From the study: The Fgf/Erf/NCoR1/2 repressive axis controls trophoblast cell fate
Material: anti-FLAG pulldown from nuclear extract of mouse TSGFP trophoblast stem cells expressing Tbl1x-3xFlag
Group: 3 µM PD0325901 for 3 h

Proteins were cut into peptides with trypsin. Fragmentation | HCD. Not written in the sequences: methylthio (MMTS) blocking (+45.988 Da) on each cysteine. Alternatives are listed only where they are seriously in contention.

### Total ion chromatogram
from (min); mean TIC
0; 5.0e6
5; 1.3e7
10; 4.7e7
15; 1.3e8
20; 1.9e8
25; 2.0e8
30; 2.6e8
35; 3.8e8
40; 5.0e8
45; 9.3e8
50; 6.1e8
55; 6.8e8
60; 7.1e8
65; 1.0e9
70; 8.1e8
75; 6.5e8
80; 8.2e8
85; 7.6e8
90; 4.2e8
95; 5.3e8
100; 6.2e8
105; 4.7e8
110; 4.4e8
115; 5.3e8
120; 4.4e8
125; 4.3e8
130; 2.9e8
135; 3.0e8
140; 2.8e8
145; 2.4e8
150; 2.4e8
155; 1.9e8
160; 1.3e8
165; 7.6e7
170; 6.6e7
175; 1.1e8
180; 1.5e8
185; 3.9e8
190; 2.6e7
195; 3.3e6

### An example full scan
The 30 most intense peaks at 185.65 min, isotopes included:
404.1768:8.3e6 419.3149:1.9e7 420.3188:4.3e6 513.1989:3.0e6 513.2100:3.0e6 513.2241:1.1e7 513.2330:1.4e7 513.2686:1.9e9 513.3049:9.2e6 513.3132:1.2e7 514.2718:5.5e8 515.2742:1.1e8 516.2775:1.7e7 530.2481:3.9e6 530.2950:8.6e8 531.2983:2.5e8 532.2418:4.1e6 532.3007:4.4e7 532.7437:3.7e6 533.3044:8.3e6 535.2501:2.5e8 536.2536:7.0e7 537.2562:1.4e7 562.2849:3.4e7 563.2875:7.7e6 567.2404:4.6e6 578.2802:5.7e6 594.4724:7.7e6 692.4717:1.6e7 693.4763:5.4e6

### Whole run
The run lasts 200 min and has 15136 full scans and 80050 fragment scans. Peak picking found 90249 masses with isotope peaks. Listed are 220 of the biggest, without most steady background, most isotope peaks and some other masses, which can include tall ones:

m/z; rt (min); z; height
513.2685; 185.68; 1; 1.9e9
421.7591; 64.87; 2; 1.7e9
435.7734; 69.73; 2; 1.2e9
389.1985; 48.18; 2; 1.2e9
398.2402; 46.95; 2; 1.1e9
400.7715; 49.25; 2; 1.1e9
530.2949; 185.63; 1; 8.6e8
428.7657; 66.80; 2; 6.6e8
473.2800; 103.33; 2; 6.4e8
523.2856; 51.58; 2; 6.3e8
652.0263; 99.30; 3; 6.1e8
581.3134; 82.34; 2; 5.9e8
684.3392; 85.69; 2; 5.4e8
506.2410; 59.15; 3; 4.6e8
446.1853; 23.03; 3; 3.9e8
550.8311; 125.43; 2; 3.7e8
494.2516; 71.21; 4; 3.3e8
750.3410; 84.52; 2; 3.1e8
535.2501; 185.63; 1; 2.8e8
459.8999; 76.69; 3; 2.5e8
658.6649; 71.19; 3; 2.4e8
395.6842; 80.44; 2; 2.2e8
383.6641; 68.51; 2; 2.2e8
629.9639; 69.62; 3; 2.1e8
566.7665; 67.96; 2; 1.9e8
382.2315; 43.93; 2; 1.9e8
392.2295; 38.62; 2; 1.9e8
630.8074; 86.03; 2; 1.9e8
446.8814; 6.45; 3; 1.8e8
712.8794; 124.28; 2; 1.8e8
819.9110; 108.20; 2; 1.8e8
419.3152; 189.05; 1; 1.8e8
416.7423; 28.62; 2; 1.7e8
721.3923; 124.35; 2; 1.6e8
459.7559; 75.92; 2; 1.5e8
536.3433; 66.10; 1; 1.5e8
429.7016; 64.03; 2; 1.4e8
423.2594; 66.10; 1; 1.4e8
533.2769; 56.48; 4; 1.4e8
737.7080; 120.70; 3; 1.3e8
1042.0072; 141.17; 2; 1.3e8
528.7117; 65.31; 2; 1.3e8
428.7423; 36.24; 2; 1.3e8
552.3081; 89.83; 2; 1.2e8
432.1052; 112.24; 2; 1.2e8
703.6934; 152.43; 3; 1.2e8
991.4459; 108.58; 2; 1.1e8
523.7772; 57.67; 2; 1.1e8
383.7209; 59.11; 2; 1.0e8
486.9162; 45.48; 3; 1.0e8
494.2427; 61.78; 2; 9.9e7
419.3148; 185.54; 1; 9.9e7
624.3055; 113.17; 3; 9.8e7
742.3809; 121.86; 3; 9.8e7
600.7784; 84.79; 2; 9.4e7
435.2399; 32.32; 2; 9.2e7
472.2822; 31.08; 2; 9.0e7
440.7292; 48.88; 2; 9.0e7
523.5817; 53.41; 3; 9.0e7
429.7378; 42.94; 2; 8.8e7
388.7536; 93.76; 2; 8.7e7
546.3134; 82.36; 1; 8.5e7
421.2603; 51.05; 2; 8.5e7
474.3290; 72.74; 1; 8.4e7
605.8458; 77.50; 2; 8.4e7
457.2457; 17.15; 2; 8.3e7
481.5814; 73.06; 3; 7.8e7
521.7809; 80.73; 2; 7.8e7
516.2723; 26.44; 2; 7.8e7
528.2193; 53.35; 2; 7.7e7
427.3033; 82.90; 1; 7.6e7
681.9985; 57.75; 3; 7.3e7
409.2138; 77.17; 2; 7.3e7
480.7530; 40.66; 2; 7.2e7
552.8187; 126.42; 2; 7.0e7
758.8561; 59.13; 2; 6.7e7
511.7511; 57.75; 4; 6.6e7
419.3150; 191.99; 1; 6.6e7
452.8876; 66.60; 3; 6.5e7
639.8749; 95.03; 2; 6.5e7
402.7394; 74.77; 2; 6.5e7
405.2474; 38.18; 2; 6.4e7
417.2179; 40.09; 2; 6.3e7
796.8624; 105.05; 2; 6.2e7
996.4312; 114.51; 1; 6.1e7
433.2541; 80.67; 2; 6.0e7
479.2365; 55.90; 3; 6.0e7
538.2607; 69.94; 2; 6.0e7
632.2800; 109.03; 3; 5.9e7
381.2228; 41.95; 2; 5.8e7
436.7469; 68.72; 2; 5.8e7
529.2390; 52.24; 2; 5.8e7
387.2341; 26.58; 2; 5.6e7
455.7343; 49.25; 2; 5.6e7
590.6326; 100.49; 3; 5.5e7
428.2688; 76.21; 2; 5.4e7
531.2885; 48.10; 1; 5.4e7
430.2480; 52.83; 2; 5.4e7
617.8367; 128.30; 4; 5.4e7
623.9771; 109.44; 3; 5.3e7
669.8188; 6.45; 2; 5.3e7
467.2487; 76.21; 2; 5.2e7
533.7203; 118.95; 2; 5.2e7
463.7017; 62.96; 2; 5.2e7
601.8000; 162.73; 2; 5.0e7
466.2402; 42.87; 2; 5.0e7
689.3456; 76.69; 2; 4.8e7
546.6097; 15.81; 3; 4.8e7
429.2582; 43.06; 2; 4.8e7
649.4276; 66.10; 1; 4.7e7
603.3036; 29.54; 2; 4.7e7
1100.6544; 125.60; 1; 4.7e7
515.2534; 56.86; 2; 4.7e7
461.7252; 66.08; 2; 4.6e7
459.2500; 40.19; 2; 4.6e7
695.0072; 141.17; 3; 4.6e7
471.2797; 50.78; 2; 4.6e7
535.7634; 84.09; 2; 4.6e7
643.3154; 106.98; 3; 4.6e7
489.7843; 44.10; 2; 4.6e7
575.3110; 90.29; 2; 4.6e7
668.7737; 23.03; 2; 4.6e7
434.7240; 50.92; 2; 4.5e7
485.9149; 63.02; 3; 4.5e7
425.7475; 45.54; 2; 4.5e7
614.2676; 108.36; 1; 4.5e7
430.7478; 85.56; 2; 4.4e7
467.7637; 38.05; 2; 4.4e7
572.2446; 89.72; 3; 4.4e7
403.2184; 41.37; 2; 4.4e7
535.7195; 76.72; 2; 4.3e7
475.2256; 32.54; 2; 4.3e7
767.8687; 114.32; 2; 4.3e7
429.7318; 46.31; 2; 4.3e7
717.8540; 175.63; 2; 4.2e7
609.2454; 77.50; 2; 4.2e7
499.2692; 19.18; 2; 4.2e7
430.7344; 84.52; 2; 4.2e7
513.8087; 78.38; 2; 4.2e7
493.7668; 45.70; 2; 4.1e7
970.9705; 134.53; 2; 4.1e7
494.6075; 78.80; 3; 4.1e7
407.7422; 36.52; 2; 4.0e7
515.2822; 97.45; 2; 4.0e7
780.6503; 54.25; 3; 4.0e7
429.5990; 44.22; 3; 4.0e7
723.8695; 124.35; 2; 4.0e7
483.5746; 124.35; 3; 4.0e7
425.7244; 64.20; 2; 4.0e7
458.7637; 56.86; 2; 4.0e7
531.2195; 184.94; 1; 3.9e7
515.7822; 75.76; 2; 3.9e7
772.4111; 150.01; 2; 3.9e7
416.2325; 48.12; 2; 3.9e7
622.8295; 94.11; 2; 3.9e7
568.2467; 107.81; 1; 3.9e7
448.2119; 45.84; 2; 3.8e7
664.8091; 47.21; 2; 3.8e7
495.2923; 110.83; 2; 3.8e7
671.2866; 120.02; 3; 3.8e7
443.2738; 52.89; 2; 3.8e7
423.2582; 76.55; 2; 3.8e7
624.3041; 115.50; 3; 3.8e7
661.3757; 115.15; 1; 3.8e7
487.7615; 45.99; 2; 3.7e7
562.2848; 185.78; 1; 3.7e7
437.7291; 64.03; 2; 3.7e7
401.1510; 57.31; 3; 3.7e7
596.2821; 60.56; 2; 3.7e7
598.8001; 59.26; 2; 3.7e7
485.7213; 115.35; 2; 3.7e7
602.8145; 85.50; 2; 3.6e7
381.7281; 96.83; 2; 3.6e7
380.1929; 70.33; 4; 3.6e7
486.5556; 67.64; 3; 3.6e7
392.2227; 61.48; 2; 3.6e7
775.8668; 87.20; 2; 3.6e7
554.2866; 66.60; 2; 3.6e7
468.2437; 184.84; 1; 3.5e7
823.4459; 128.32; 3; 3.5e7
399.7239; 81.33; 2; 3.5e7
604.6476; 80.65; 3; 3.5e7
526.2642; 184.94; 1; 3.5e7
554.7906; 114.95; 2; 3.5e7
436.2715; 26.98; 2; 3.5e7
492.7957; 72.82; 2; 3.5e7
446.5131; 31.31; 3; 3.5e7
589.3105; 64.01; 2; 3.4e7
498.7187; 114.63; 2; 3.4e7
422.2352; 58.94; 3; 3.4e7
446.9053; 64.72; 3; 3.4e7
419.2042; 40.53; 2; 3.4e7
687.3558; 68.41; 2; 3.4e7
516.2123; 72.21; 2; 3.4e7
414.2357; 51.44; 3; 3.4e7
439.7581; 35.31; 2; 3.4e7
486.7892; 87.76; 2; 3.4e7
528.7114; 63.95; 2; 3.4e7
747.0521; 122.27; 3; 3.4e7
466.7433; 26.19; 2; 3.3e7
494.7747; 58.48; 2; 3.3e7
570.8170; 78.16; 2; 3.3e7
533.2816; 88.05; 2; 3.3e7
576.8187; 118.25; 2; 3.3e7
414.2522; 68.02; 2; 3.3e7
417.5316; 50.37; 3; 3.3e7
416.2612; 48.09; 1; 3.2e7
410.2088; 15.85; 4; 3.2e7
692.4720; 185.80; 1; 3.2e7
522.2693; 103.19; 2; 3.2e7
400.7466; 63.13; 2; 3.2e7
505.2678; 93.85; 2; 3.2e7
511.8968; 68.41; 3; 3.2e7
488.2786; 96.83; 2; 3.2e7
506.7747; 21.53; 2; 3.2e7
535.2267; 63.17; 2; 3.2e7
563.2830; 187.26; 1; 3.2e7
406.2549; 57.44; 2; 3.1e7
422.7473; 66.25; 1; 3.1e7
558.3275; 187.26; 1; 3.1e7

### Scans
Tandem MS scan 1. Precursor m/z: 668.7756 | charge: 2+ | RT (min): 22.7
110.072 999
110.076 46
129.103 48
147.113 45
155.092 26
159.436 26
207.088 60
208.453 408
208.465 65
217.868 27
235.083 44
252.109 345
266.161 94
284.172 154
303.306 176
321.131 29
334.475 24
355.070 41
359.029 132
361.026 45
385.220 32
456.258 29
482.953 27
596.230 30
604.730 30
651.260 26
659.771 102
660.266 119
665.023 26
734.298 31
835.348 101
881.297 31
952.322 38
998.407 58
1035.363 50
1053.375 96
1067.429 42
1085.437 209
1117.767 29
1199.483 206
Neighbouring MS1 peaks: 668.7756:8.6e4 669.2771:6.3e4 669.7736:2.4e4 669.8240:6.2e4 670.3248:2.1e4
Best hit: HNSYTCEATHK, high, 99%
Source protein: IgE L chain kappa (A0A0D5ZY64)
Marked peaks:
110.072 H immonium
129.103 y1-H2O
147.113 y1
235.083 b2-NH3
252.109 b2
266.161 y2-H2O
284.172 y2
321.131 b3-H2O
385.220 y3
456.258 y4
659.771 prec-H2O²⁺
660.266 prec-NH3²⁺
734.298 y6
835.348 y7
881.297 b7
952.322 b8
998.407 y8
1035.363 b9-H2O
1053.375 b9
1067.429 y9-H2O
1085.437 y9
1199.483 y10

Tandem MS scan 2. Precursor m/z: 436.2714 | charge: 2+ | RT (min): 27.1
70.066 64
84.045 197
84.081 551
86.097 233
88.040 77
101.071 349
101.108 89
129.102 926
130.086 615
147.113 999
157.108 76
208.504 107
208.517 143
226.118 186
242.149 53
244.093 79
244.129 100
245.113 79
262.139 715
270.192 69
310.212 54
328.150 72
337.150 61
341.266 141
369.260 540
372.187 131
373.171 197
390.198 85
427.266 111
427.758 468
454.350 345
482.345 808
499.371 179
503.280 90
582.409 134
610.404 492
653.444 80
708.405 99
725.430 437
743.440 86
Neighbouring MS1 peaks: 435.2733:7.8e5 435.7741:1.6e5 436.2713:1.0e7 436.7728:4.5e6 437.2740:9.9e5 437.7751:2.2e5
Best hit: RLVIQDK, high, 99%
Source protein: Large ribosomal subunit protein uL18 (Rpl5, P47962)
Marked peaks:
84.045 Q-NH3 immonium
84.081 K-NH3 immonium
86.097 L/I immonium
88.040 D immonium
101.071 Q immonium
101.108 K immonium
129.102 y1-H2O
130.086 y1-NH3
147.113 y1
242.149 int. IQ
244.093 int. QD
244.129 y2-H2O
245.113 y2-NH3
262.139 y2
270.192 b2
341.266 a3
369.260 b3
372.187 y3-H2O
373.171 y3-NH3
390.198 y3
427.266 prec-H2O²⁺
427.758 prec-NH3²⁺
454.350 a4
482.345 b4
503.280 y4
582.409 a5
610.404 b5
708.405 b6-NH3
725.430 b6

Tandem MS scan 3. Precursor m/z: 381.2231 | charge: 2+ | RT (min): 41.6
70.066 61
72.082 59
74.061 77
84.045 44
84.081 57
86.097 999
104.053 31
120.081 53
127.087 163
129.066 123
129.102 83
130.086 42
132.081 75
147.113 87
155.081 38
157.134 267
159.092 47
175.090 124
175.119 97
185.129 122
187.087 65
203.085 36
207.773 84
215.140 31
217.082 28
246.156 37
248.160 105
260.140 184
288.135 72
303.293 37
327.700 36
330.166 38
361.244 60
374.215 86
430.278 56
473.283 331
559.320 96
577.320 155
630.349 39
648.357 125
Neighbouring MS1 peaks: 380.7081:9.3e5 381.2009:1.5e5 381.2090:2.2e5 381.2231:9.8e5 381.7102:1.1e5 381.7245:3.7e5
Best hit: LATDLTK, high, 99%
Source protein: Albumin (Alb, P07724)
Marked peaks:
74.061 T immonium
84.081 K-NH3 immonium
86.097 L/I immonium
129.102 y1-H2O
130.086 y1-NH3
147.113 y1
157.134 a2
185.129 b2
215.140 int. LT
217.082 int. TD
248.160 y2
330.166 int. TDL
361.244 y3
577.320 y5
630.349 y6-H2O
648.357 y6

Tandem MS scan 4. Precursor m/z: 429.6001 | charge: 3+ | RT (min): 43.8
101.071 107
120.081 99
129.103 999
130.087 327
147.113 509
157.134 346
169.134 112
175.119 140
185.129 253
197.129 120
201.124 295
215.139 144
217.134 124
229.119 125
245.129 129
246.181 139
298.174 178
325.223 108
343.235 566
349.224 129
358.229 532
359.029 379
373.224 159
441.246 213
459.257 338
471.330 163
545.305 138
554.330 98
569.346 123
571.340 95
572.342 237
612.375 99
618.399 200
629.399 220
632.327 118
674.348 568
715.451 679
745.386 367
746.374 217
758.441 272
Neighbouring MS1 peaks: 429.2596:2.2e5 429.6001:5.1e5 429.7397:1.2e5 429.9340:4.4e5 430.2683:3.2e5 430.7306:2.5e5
Best hit: KQTTLPFKPVK, high, 99%
Source protein: DNA topoisomerase 2-alpha (Top2a, Q01320)
Marked peaks:
101.071 Q immonium
120.081 b2-H2O²⁺
129.103 y1-H2O
130.087 y1-NH3
147.113 y1
169.134 int. PV-CO
197.129 int. PV
215.139 int. TL
217.134 int. PF-CO
245.129 int. PF
246.181 y2
325.223 y3-H2O
343.235 y3
358.229 y6²⁺
373.224 int. PFK
441.246 b4-H2O
459.257 b4
471.330 y4
554.330 b5-H2O
569.346 int. PFKPV
571.340 y10-NH3²⁺
572.342 b5
618.399 y5
715.451 y6

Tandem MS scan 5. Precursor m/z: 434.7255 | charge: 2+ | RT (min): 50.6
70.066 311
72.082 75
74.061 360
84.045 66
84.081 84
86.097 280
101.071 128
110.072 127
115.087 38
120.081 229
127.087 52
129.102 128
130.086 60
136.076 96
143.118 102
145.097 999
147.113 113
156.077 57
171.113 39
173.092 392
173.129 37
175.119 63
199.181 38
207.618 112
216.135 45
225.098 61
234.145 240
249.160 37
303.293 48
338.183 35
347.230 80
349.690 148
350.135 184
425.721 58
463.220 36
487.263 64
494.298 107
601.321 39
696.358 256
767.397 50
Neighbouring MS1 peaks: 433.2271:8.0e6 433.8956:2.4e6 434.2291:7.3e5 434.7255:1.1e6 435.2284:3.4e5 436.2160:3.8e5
Best hit: TASDFISK, high, 99%
Source protein: Gelsolin (Gsn, P13020)
Marked peaks:
74.061 a1
84.081 K-NH3 immonium
86.097 L/I immonium
120.081 F immonium
129.102 y1-H2O
130.086 y1-NH3
145.097 a2
147.113 y1
173.092 b2
216.135 y2-H2O
234.145 y2
347.230 y3
350.135 int. SDF
425.721 prec-H2O²⁺
463.220 int. SDFI
494.298 y4
696.358 y6
767.397 y7

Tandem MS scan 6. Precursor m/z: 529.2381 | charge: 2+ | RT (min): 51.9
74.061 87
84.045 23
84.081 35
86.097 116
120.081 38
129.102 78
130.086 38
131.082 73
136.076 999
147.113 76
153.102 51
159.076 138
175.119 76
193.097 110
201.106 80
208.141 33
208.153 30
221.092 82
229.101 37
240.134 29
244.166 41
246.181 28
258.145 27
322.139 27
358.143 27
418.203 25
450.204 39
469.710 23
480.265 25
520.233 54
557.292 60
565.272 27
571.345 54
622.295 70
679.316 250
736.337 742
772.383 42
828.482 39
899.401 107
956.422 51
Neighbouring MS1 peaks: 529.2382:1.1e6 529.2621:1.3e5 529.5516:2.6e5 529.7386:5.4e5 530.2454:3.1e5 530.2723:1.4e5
Best hit: TGYGGGFNER, high, 99%
Source protein: Zinc finger Ran-binding domain-containing protein 2 (Zranb2, Q9R020)
Marked peaks:
74.061 a1
84.045 E-H2O immonium
120.081 F immonium
131.082 a2
136.076 Y immonium
159.076 b2
175.119 y1
193.097 int. GY-CO
221.092 int. GY
322.139 b3
418.203 y3
450.204 y8²⁺
469.710 y9-H2O²⁺
520.233 prec-H2O²⁺
565.272 y4
622.295 y5
679.316 y6
736.337 y7
899.401 y8
956.422 y9

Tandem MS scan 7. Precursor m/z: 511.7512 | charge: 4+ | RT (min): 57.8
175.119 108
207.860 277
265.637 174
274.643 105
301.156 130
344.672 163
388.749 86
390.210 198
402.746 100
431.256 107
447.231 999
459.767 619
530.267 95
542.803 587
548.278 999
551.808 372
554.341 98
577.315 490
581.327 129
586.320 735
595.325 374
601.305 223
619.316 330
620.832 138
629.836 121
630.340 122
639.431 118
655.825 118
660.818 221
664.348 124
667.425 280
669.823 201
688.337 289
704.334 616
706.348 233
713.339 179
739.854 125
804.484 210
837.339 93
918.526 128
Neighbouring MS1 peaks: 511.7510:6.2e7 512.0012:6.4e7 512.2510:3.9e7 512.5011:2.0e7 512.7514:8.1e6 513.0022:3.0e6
Best hit: RVLGQLHGGPSSCSATGTNR, high, 99%
Source protein: Protease 1 (P15636, Achromobacter lyticus), a common contaminant
Marked peaks:
175.119 y1
265.637 y5-H2O²⁺
274.643 y5²⁺
301.156 y6-H2O²⁺
344.672 y7-H2O²⁺
390.210 y3
402.746 b7²⁺
431.256 b8²⁺
447.231 y4
459.767 b9²⁺
530.267 y5-H2O
542.803 b11-H2O²⁺
548.278 y5
551.808 b11²⁺
554.341 b5
586.320 b12-H2O²⁺
595.325 b12²⁺
601.305 y6-H2O
619.316 y6
639.431 a6
660.818 b13-H2O²⁺
667.425 b6
669.823 b13²⁺
688.337 y7-H2O
704.334 b14-H2O²⁺
706.348 y7
713.339 b14²⁺
739.854 b15-H2O²⁺
804.484 b7
837.339 y8-H2O
918.526 b9

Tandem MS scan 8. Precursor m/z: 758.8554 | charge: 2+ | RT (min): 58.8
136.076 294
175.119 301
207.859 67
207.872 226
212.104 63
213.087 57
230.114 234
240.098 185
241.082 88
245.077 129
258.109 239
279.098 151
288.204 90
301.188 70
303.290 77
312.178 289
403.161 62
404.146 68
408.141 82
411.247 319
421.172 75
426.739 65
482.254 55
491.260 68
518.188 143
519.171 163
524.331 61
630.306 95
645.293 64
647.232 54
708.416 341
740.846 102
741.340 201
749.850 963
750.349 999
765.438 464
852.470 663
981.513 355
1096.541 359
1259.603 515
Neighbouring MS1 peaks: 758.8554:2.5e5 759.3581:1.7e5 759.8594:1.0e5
Best hit: QEYDESGPSIVHR, high, 99%
Source protein: Actin, cytoplasmic 2 (Actg1, P63260) (or a close relative)
Marked peaks:
136.076 Y immonium
175.119 y1
230.114 a2
240.098 b2-H2O
241.082 b2-NH3
245.077 int. DE
258.109 b2
279.098 int. YD
312.178 y2
403.161 b3-H2O
404.146 b3-NH3
408.141 int. EYD
411.247 y3
421.172 b3
426.739 y8²⁺
482.254 y9-H2O²⁺
491.260 y9²⁺
518.188 b4-H2O
519.171 b4-NH3
524.331 y4
630.306 y11²⁺
647.232 b5-H2O
708.416 y6
749.850 prec-H2O²⁺
750.349 prec-NH3²⁺
765.438 y7
852.470 y8
981.513 y9
1096.541 y10
1259.603 y11

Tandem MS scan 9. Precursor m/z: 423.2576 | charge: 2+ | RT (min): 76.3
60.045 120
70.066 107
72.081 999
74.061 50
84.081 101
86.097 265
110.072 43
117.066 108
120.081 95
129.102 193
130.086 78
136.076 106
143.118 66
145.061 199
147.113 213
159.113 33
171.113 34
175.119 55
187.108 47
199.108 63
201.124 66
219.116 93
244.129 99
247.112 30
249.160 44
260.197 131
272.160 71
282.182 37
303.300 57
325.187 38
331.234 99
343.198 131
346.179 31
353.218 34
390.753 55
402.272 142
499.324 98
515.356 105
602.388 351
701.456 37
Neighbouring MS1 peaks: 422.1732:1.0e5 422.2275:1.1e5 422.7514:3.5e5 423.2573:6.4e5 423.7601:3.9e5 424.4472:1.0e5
Best hit: SGVSLAALK, high, 99%
Source protein: Histone H1.2 (H1-2, P15864) (or a close relative)
Marked peaks:
60.045 a1
72.081 V immonium
84.081 K-NH3 immonium
86.097 L/I immonium
117.066 a2
129.102 y1-H2O
130.086 y1-NH3
145.061 b2
147.113 y1
159.113 int. VS-CO
187.108 int. VS
201.124 int. SL
244.129 b3
260.197 y2
272.160 int. SLA
331.234 y3
343.198 int. SLAA
402.272 y4
515.356 y5
602.388 y6
701.456 y7

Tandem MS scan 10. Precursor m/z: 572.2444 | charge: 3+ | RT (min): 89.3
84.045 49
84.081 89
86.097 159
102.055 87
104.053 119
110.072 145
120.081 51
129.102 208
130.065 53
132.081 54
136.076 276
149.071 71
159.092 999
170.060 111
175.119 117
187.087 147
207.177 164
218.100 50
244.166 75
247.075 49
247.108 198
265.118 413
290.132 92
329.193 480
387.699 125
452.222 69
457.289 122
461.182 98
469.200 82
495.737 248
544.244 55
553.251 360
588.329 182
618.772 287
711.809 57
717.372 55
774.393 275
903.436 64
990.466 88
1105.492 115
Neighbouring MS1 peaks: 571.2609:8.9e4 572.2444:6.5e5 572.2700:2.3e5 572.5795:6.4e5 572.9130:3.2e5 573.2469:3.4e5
Best hit: EYWMDSEGEMKPGR, high, 99%
Source protein: Activated RNA polymerase II transcriptional coactivator p15 (Sub1, P11031)
Marked peaks:
84.045 E-H2O immonium
84.081 K-NH3 immonium
102.055 a1
104.053 M immonium
136.076 Y immonium
159.092 W immonium
175.119 y1
247.075 int. MD
265.118 a2
329.193 y3
387.699 y7²⁺
452.222 y8²⁺
457.289 y4
461.182 b3-H2O
495.737 y9²⁺
544.244 y10-H2O²⁺
553.251 y10²⁺
588.329 y5
618.772 y11²⁺
711.809 y12²⁺
717.372 y6
774.393 y7
903.436 y8
990.466 y9
1105.492 y10

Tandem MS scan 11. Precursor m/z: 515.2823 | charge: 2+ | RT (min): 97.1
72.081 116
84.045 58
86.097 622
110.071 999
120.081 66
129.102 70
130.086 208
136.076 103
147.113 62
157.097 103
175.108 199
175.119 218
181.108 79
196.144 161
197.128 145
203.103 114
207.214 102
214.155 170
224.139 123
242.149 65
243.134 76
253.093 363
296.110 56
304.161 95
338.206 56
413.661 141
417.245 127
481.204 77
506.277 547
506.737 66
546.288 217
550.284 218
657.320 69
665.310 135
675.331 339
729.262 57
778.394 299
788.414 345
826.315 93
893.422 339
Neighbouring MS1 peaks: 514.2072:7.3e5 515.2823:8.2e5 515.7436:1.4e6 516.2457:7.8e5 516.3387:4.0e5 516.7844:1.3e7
Best hit: QLLEELER, high, 99%
Source protein: Arginine and glutamate-rich protein 1 (Arglu1, Q3UL36)
Marked peaks:
84.045 E-H2O immonium
86.097 L/I immonium
175.119 y1
214.155 a2
224.139 b2-H2O
242.149 b2
304.161 y2
338.206 b3-NH3
417.245 y3
506.277 prec-H2O²⁺
546.288 y4
657.320 y5-H2O
675.331 y5
788.414 y6
Another precursor seems to contribute: HDLDLICR [z=2] - b2 253.093, b4 481.204, y4 550.284, y5 665.310, y6 778.394, y7 893.422

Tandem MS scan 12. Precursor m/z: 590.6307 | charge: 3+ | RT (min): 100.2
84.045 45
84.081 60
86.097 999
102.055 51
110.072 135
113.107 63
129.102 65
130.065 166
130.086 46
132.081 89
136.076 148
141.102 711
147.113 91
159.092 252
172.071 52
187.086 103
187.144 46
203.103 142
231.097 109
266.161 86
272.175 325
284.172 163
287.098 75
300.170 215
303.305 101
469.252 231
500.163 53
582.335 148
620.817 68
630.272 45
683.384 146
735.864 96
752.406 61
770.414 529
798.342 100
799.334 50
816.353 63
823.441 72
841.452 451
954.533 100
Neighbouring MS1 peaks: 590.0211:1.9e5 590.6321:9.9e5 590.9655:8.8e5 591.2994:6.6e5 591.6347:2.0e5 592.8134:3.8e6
Best hit: IWTEDGNLASTLGQHK, high, 99%
Source protein: F-box-like/WD repeat-containing protein TBL1X (Tbl1x, Q9QXE7)
Marked peaks:
84.045 E-H2O immonium
84.081 K-NH3 immonium
86.097 L/I immonium
102.055 E immonium
110.072 H immonium
129.102 y1-H2O
130.086 y1-NH3
147.113 y1
159.092 W immonium
172.071 int. GN
203.103 int. TE-CO
231.097 int. TE
266.161 y2-H2O
272.175 a2
284.172 y2
287.098 int. DGN
300.170 b2
469.252 y4
582.335 y5
620.817 y12²⁺
683.384 y6
735.864 y14²⁺
752.406 y7-H2O
770.414 y7
798.342 b7-H2O
816.353 b7
823.441 y8-H2O
841.452 y8
954.533 y9

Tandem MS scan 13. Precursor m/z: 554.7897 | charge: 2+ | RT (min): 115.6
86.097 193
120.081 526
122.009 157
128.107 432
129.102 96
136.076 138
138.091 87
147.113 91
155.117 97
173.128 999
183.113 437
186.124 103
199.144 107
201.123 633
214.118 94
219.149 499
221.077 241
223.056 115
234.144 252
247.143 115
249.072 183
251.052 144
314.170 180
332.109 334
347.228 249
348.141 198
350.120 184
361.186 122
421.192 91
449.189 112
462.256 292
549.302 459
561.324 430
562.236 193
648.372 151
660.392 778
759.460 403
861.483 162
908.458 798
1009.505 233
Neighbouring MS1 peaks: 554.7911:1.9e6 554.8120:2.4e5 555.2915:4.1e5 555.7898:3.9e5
Best hit: VTCVVVDISK, high, 99%
Source protein: Ig gamma-1 chain C region secreted form (Ighg1, P01868)
Marked peaks:
86.097 L/I immonium
129.102 y1-H2O
147.113 y1
173.128 a2
183.113 b2-H2O
199.144 int. VV
201.123 b2
221.077 int. CV-CO
223.056 int. TC-CO
234.144 y2
249.072 int. CV
251.052 int. TC
314.170 int. VVD
332.109 b3-H2O
347.228 y3
348.141 int. CVV
350.120 b3
421.192 a4
449.189 b4
462.256 y4
561.324 y5
660.392 y6
759.460 y7
908.458 y8
1009.505 y9
Another precursor seems to contribute: FVNVVPTFGK [z=2] - b2 247.143, b3 361.186, y5 549.302, y6 648.372, y8 861.483

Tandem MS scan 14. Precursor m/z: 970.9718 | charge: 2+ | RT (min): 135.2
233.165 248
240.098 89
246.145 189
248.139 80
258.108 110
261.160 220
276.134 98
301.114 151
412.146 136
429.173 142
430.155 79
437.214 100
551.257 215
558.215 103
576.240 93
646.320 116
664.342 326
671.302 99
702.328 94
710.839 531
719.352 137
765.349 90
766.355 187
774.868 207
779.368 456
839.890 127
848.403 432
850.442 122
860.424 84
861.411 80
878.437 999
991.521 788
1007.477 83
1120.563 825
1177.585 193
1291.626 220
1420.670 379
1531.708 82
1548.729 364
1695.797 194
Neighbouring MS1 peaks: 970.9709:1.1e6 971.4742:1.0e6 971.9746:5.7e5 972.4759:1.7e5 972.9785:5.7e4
Best hit: LGEHNIDVLEGNEQFIN, high, 99%
Source protein: Trypsin (P00761, Sus scrofa), a common contaminant
Marked peaks:
233.165 int. FI-CO
240.098 int. EQ-H2O
246.145 y2
248.139 int. QF-CO
258.108 int. EQ
261.160 int. FI
276.134 int. QF
301.114 int. EGN
429.173 int. GNEQ
430.155 int. EGNE
437.214 b4
551.257 b5
646.320 b12²⁺
664.342 b6
702.328 b13-NH3²⁺
710.839 b13²⁺
766.355 b14-NH3²⁺
774.868 b14²⁺
779.368 b7
839.890 b15-NH3²⁺
848.403 b15²⁺
850.442 a8
860.424 b8-H2O
861.411 b8-NH3
878.437 b8
991.521 b9
1120.563 b10
1177.585 b11
1291.626 b12
1420.670 b13
1531.708 b14-NH3
1548.729 b14
1695.797 b15

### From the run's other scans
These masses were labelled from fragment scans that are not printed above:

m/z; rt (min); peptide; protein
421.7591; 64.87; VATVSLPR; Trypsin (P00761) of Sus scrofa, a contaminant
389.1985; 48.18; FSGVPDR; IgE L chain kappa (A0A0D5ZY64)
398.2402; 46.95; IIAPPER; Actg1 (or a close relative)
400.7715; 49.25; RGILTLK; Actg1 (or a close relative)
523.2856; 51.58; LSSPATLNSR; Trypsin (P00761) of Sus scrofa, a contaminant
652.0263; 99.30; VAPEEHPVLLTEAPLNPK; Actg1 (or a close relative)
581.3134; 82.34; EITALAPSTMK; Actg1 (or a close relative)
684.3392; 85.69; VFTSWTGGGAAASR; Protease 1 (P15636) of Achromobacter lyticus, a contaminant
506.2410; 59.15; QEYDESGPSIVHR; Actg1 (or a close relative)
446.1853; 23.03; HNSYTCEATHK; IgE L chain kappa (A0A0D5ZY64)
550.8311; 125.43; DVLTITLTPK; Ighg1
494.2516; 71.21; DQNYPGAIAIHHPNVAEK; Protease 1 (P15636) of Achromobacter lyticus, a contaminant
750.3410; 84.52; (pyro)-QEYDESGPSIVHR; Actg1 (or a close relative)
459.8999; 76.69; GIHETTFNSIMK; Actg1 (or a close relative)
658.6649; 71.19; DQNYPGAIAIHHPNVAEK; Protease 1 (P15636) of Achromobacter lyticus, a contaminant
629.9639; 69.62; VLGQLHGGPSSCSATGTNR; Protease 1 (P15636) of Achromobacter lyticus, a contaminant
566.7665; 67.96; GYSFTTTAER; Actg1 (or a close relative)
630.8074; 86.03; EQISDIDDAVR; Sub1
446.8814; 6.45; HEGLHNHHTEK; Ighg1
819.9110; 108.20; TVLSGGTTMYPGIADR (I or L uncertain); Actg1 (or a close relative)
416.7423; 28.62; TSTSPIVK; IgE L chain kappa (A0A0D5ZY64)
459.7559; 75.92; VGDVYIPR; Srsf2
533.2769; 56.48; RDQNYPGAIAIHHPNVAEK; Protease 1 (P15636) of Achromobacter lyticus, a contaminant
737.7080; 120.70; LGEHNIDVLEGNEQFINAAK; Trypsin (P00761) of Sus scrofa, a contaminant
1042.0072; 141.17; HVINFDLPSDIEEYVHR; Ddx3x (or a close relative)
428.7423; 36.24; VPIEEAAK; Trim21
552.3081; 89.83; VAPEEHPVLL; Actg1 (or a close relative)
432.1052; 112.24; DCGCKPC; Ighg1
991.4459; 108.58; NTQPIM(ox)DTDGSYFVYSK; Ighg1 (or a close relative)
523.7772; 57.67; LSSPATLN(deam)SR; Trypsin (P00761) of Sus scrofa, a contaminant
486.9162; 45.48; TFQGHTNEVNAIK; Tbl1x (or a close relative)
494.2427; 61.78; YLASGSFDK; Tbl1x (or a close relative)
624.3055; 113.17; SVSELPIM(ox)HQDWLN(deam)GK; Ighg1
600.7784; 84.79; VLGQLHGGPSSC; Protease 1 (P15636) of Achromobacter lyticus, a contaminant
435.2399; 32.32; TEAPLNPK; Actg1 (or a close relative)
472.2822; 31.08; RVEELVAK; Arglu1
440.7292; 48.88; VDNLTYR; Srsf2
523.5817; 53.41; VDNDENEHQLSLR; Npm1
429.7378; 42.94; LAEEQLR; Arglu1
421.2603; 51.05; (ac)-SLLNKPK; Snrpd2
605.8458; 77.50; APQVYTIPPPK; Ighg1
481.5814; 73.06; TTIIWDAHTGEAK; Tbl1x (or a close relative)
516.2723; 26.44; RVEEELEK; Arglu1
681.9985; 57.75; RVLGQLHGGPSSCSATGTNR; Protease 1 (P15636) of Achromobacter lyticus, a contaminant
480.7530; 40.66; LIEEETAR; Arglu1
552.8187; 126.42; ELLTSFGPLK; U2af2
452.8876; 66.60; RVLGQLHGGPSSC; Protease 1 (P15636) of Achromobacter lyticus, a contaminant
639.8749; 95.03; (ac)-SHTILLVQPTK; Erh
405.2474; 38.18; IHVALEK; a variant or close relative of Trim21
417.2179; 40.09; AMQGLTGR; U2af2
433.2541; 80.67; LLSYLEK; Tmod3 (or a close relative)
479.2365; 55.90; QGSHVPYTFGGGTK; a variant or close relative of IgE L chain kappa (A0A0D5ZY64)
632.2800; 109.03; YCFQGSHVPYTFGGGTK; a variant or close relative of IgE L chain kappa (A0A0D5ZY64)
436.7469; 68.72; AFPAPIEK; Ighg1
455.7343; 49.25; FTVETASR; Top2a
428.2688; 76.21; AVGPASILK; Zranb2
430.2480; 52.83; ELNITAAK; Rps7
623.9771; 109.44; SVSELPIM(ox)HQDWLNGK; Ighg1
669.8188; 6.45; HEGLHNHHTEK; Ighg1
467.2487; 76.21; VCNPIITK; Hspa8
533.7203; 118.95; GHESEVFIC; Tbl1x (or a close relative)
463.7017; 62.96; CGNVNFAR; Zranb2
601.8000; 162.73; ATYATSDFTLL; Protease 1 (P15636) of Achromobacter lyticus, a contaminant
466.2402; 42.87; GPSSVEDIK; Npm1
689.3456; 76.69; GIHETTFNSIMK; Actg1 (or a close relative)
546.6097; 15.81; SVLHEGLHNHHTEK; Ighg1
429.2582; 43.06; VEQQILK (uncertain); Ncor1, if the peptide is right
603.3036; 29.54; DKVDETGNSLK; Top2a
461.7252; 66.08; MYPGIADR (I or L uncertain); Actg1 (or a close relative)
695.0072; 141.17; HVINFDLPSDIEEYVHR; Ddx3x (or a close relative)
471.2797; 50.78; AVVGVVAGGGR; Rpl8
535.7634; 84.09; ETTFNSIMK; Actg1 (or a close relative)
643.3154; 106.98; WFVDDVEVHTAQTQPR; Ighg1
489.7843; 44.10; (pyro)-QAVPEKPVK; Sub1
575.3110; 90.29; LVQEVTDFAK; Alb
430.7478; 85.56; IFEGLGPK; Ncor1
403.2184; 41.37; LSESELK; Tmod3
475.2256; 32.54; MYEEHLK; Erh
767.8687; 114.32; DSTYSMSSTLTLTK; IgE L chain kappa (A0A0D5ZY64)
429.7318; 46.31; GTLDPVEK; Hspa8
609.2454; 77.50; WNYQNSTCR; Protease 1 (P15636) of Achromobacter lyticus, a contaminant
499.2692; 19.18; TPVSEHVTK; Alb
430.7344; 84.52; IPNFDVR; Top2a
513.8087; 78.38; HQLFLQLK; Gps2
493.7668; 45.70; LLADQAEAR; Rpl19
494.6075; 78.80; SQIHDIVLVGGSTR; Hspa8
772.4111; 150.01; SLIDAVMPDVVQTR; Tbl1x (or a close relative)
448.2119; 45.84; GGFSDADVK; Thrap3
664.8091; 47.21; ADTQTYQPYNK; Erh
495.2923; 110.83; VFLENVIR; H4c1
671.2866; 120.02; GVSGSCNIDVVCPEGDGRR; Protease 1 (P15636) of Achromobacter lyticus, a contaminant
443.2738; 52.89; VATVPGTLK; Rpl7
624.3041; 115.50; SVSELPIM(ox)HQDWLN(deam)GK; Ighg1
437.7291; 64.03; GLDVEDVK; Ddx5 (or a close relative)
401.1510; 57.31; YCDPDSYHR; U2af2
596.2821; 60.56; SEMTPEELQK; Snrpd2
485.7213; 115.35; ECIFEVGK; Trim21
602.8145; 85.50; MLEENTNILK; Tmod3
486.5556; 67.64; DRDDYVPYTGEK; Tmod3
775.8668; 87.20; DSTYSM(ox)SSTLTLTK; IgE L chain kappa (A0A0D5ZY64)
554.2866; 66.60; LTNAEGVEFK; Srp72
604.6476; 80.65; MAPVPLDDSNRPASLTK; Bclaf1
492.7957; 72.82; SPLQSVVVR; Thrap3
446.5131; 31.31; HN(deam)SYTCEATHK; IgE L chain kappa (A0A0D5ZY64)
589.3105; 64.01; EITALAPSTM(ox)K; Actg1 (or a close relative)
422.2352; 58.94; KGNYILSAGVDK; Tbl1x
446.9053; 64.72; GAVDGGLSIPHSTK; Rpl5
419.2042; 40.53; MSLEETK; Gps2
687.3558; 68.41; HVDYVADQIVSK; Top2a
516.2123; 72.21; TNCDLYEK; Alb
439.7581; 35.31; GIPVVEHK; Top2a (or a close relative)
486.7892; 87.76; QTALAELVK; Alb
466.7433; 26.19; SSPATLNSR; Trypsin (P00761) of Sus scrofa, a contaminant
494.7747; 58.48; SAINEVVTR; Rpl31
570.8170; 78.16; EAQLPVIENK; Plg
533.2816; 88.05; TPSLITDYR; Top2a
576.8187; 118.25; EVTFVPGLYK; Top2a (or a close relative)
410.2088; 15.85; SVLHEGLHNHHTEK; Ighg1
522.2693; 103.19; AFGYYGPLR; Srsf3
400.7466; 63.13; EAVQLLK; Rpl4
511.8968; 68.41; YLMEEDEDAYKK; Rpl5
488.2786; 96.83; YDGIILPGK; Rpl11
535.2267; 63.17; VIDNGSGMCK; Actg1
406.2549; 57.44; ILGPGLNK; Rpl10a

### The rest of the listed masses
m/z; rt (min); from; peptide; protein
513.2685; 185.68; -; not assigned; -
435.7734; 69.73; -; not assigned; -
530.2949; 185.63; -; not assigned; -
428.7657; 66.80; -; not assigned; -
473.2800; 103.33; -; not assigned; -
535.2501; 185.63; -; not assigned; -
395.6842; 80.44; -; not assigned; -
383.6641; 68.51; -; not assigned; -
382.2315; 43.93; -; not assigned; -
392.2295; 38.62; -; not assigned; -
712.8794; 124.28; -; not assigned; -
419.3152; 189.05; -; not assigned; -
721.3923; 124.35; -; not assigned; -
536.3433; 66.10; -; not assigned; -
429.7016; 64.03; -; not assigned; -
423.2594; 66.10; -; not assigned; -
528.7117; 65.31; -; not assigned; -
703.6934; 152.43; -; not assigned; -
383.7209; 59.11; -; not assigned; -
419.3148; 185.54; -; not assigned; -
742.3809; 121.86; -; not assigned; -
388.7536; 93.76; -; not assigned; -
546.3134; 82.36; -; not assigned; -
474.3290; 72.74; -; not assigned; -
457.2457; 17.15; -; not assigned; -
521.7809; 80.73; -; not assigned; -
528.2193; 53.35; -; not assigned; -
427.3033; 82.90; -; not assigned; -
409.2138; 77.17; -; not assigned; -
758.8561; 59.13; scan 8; QEYDESGPSIVHR; Actg1 (or a close relative)
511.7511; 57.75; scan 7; RVLGQLHGGPSSCSATGTNR; Protease 1 (P15636) of Achromobacter lyticus, a contaminant
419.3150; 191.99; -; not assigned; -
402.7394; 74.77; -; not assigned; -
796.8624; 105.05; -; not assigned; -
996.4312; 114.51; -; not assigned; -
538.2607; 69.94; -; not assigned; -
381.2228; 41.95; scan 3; LATDLTK; Alb
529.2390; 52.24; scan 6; TGYGGGFNER; Zranb2
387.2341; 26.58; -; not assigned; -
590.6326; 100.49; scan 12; IWTEDGNLASTLGQHK; Tbl1x
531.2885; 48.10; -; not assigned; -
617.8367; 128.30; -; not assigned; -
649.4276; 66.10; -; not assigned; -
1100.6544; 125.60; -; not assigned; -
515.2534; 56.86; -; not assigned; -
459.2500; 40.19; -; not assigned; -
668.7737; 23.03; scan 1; HNSYTCEATHK; IgE L chain kappa (A0A0D5ZY64)
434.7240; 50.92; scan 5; TASDFISK; Gsn
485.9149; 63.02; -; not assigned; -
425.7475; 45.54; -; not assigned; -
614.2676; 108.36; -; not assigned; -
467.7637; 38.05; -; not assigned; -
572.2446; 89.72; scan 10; EYWMDSEGEMKPGR; Sub1
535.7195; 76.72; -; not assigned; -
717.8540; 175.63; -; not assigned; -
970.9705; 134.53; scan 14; LGEHNIDVLEGNEQFIN; Trypsin (P00761) of Sus scrofa, a contaminant
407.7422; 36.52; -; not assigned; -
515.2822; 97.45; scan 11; QLLEELER; Arglu1
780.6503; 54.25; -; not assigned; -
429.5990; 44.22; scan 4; KQTTLPFKPVK; Top2a
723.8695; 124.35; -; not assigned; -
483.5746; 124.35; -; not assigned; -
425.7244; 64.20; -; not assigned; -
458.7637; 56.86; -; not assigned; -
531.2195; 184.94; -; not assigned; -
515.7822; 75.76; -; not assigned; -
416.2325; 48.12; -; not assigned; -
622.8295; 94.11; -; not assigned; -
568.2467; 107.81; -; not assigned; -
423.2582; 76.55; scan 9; SGVSLAALK; H1-2 (or a close relative)
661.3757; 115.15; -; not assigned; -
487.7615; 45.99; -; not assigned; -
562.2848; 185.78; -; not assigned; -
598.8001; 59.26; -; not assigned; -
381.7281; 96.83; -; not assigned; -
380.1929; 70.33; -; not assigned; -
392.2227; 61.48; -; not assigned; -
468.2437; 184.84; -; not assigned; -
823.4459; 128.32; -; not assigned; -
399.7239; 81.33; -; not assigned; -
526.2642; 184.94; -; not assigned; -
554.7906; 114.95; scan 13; VTCVVVDISK; Ighg1
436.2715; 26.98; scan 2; RLVIQDK; Rpl5
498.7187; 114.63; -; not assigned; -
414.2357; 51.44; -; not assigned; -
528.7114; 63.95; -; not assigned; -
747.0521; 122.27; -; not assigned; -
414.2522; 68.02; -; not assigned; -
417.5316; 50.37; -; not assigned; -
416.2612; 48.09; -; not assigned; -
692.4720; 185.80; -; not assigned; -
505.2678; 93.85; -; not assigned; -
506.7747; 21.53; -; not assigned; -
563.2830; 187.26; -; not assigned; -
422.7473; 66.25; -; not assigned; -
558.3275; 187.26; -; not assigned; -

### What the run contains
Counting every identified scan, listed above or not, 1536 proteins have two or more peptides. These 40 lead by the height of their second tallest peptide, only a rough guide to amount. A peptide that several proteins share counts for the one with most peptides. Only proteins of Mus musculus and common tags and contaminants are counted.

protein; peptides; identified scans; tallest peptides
Actin, cytoplasmic 2 (Actg1, P63260); 64; 289; 1.1e9 1.1e9 9.7e8
IgE L chain kappa (A0A0D5ZY64); 38; 93; 1.2e9 1.0e9 3.9e8
Trypsin (P00761, Sus scrofa), a common contaminant; 21; 57; 1.7e9 6.3e8 1.3e8
Ig gamma-1 chain C region secreted form (Ighg1, P01868); 46; 140; 4.3e8 3.7e8 1.2e8
Protease 1 (P15636, Achromobacter lyticus), a common contaminant; 44; 127; 5.4e8 3.3e8 2.1e8
F-box-like/WD repeat-containing protein TBL1X (Tbl1x, Q9QXE7); 69; 118; 1.0e8 9.9e7 7.8e7
Activated RNA polymerase II transcriptional coactivator p15 (Sub1, P11031); 11; 67; 1.9e8 9.7e7 4.6e7
Serine/arginine-rich splicing factor 2 (Srsf2, Q62093); 12; 30; 1.5e8 9.0e7 2.6e7
Arginine and glutamate-rich protein 1 (Arglu1, Q3UL36); 9; 17; 9.0e7 8.8e7 7.8e7
E3 ubiquitin-protein ligase TRIM21 (Trim21, Q62191); 27; 70; 1.3e8 6.4e7 3.7e7
Splicing factor U2AF 65 kDa subunit (U2af2, P26369); 26; 76; 7.0e7 6.3e7 4.8e7
Zinc finger Ran-binding domain-containing protein 2 (Zranb2, Q9R020); 21; 41; 5.8e7 5.4e7 5.2e7
Nucleophosmin (Npm1, Q61937); 17; 40; 9.0e7 5.0e7 2.4e7
DNA topoisomerase 2-alpha (Top2a, Q01320); 129; 256; 5.6e7 4.7e7 4.4e7
Heat shock cognate 71 kDa protein (Hspa8, P63017); 44; 88; 5.2e7 4.7e7 4.3e7
Albumin (Alb, P07724); 51; 76; 5.8e7 4.6e7 4.2e7
Nuclear receptor corepressor 1 (Ncor1, Q60974); 120; 191; 4.8e7 4.4e7 3.1e7
Tropomodulin-3 (Tmod3, Q9JHJ0); 18; 50; 6.0e7 4.4e7 3.6e7
Enhancer of rudimentary homolog (Erh, P84089); 9; 28; 6.5e7 4.3e7 3.8e7
Small nuclear ribonucleoprotein Sm D2 (Snrpd2, P62317); 12; 22; 8.5e7 3.7e7 2.6e7
Histone H1.2 (H1-2, P15864); 6; 9; 3.8e7 3.6e7 3.0e6
Thyroid hormone receptor-associated protein 3 (Thrap3, Q569Z6); 53; 90; 3.8e7 3.5e7 2.8e7
Large ribosomal subunit protein uL18 (Rpl5, P47962); 21; 35; 3.5e7 3.4e7 3.2e7
G protein pathway suppressor 2 (Gps2, Q921N8); 10; 23; 4.2e7 3.4e7 2.5e7
Splicing factor U2AF 35 kDa subunit (U2af1, Q9D883); 22; 39; 4.4e7 3.0e7 2.1e7
Bcl-2-associated transcription factor 1 (Bclaf1, Q8K019); 38; 69; 3.5e7 2.9e7 2.0e7
Plasminogen (Plg, P20918); 50; 77; 3.3e7 2.8e7 2.3e7
Histone H4 (H4c1, P62806); 12; 20; 3.8e7 2.8e7 1.6e7
Serine/arginine-rich splicing factor 3 (Srsf3, P84104); 5; 9; 3.2e7 2.8e7 3.0e6
Probable ATP-dependent RNA helicase DDX5 (Ddx5, Q61656); 43; 69; 3.7e7 2.7e7 2.7e7
Splicing factor 45 (Rbm17, Q8JZX4); 24; 43; 3.0e7 2.7e7 1.5e7
Small ribosomal subunit protein uS2 (Rpsa, P14206); 17; 27; 2.7e7 2.7e7 7.1e6
Gelsolin (Gsn, P13020); 48; 78; 4.5e7 2.6e7 2.6e7
Large ribosomal subunit protein P2 (Rplp2, P99027); 11; 18; 3.2e7 2.6e7 7.5e6
Nuclear receptor corepressor 2 (Ncor2, Q9WU42); 128; 218; 2.7e7 2.3e7 2.2e7
Large ribosomal subunit protein uL3 (Rpl3, P27659); 20; 32; 2.4e7 2.3e7 1.8e7
Small nuclear ribonucleoprotein-associated protein B (Snrpb, P27048); 12; 19; 2.5e7 2.3e7 1.4e7
Large ribosomal subunit protein uL24 (Rpl26, P61255); 11; 18; 2.5e7 2.3e7 1.9e7
Small nuclear ribonucleoprotein Sm D3 (Snrpd3, P62320); 8; 12; 3.0e7 2.3e7 8.4e6
Large ribosomal subunit protein uL2 (Rpl8, P62918); 10; 11; 4.6e7 2.3e7 1.9e7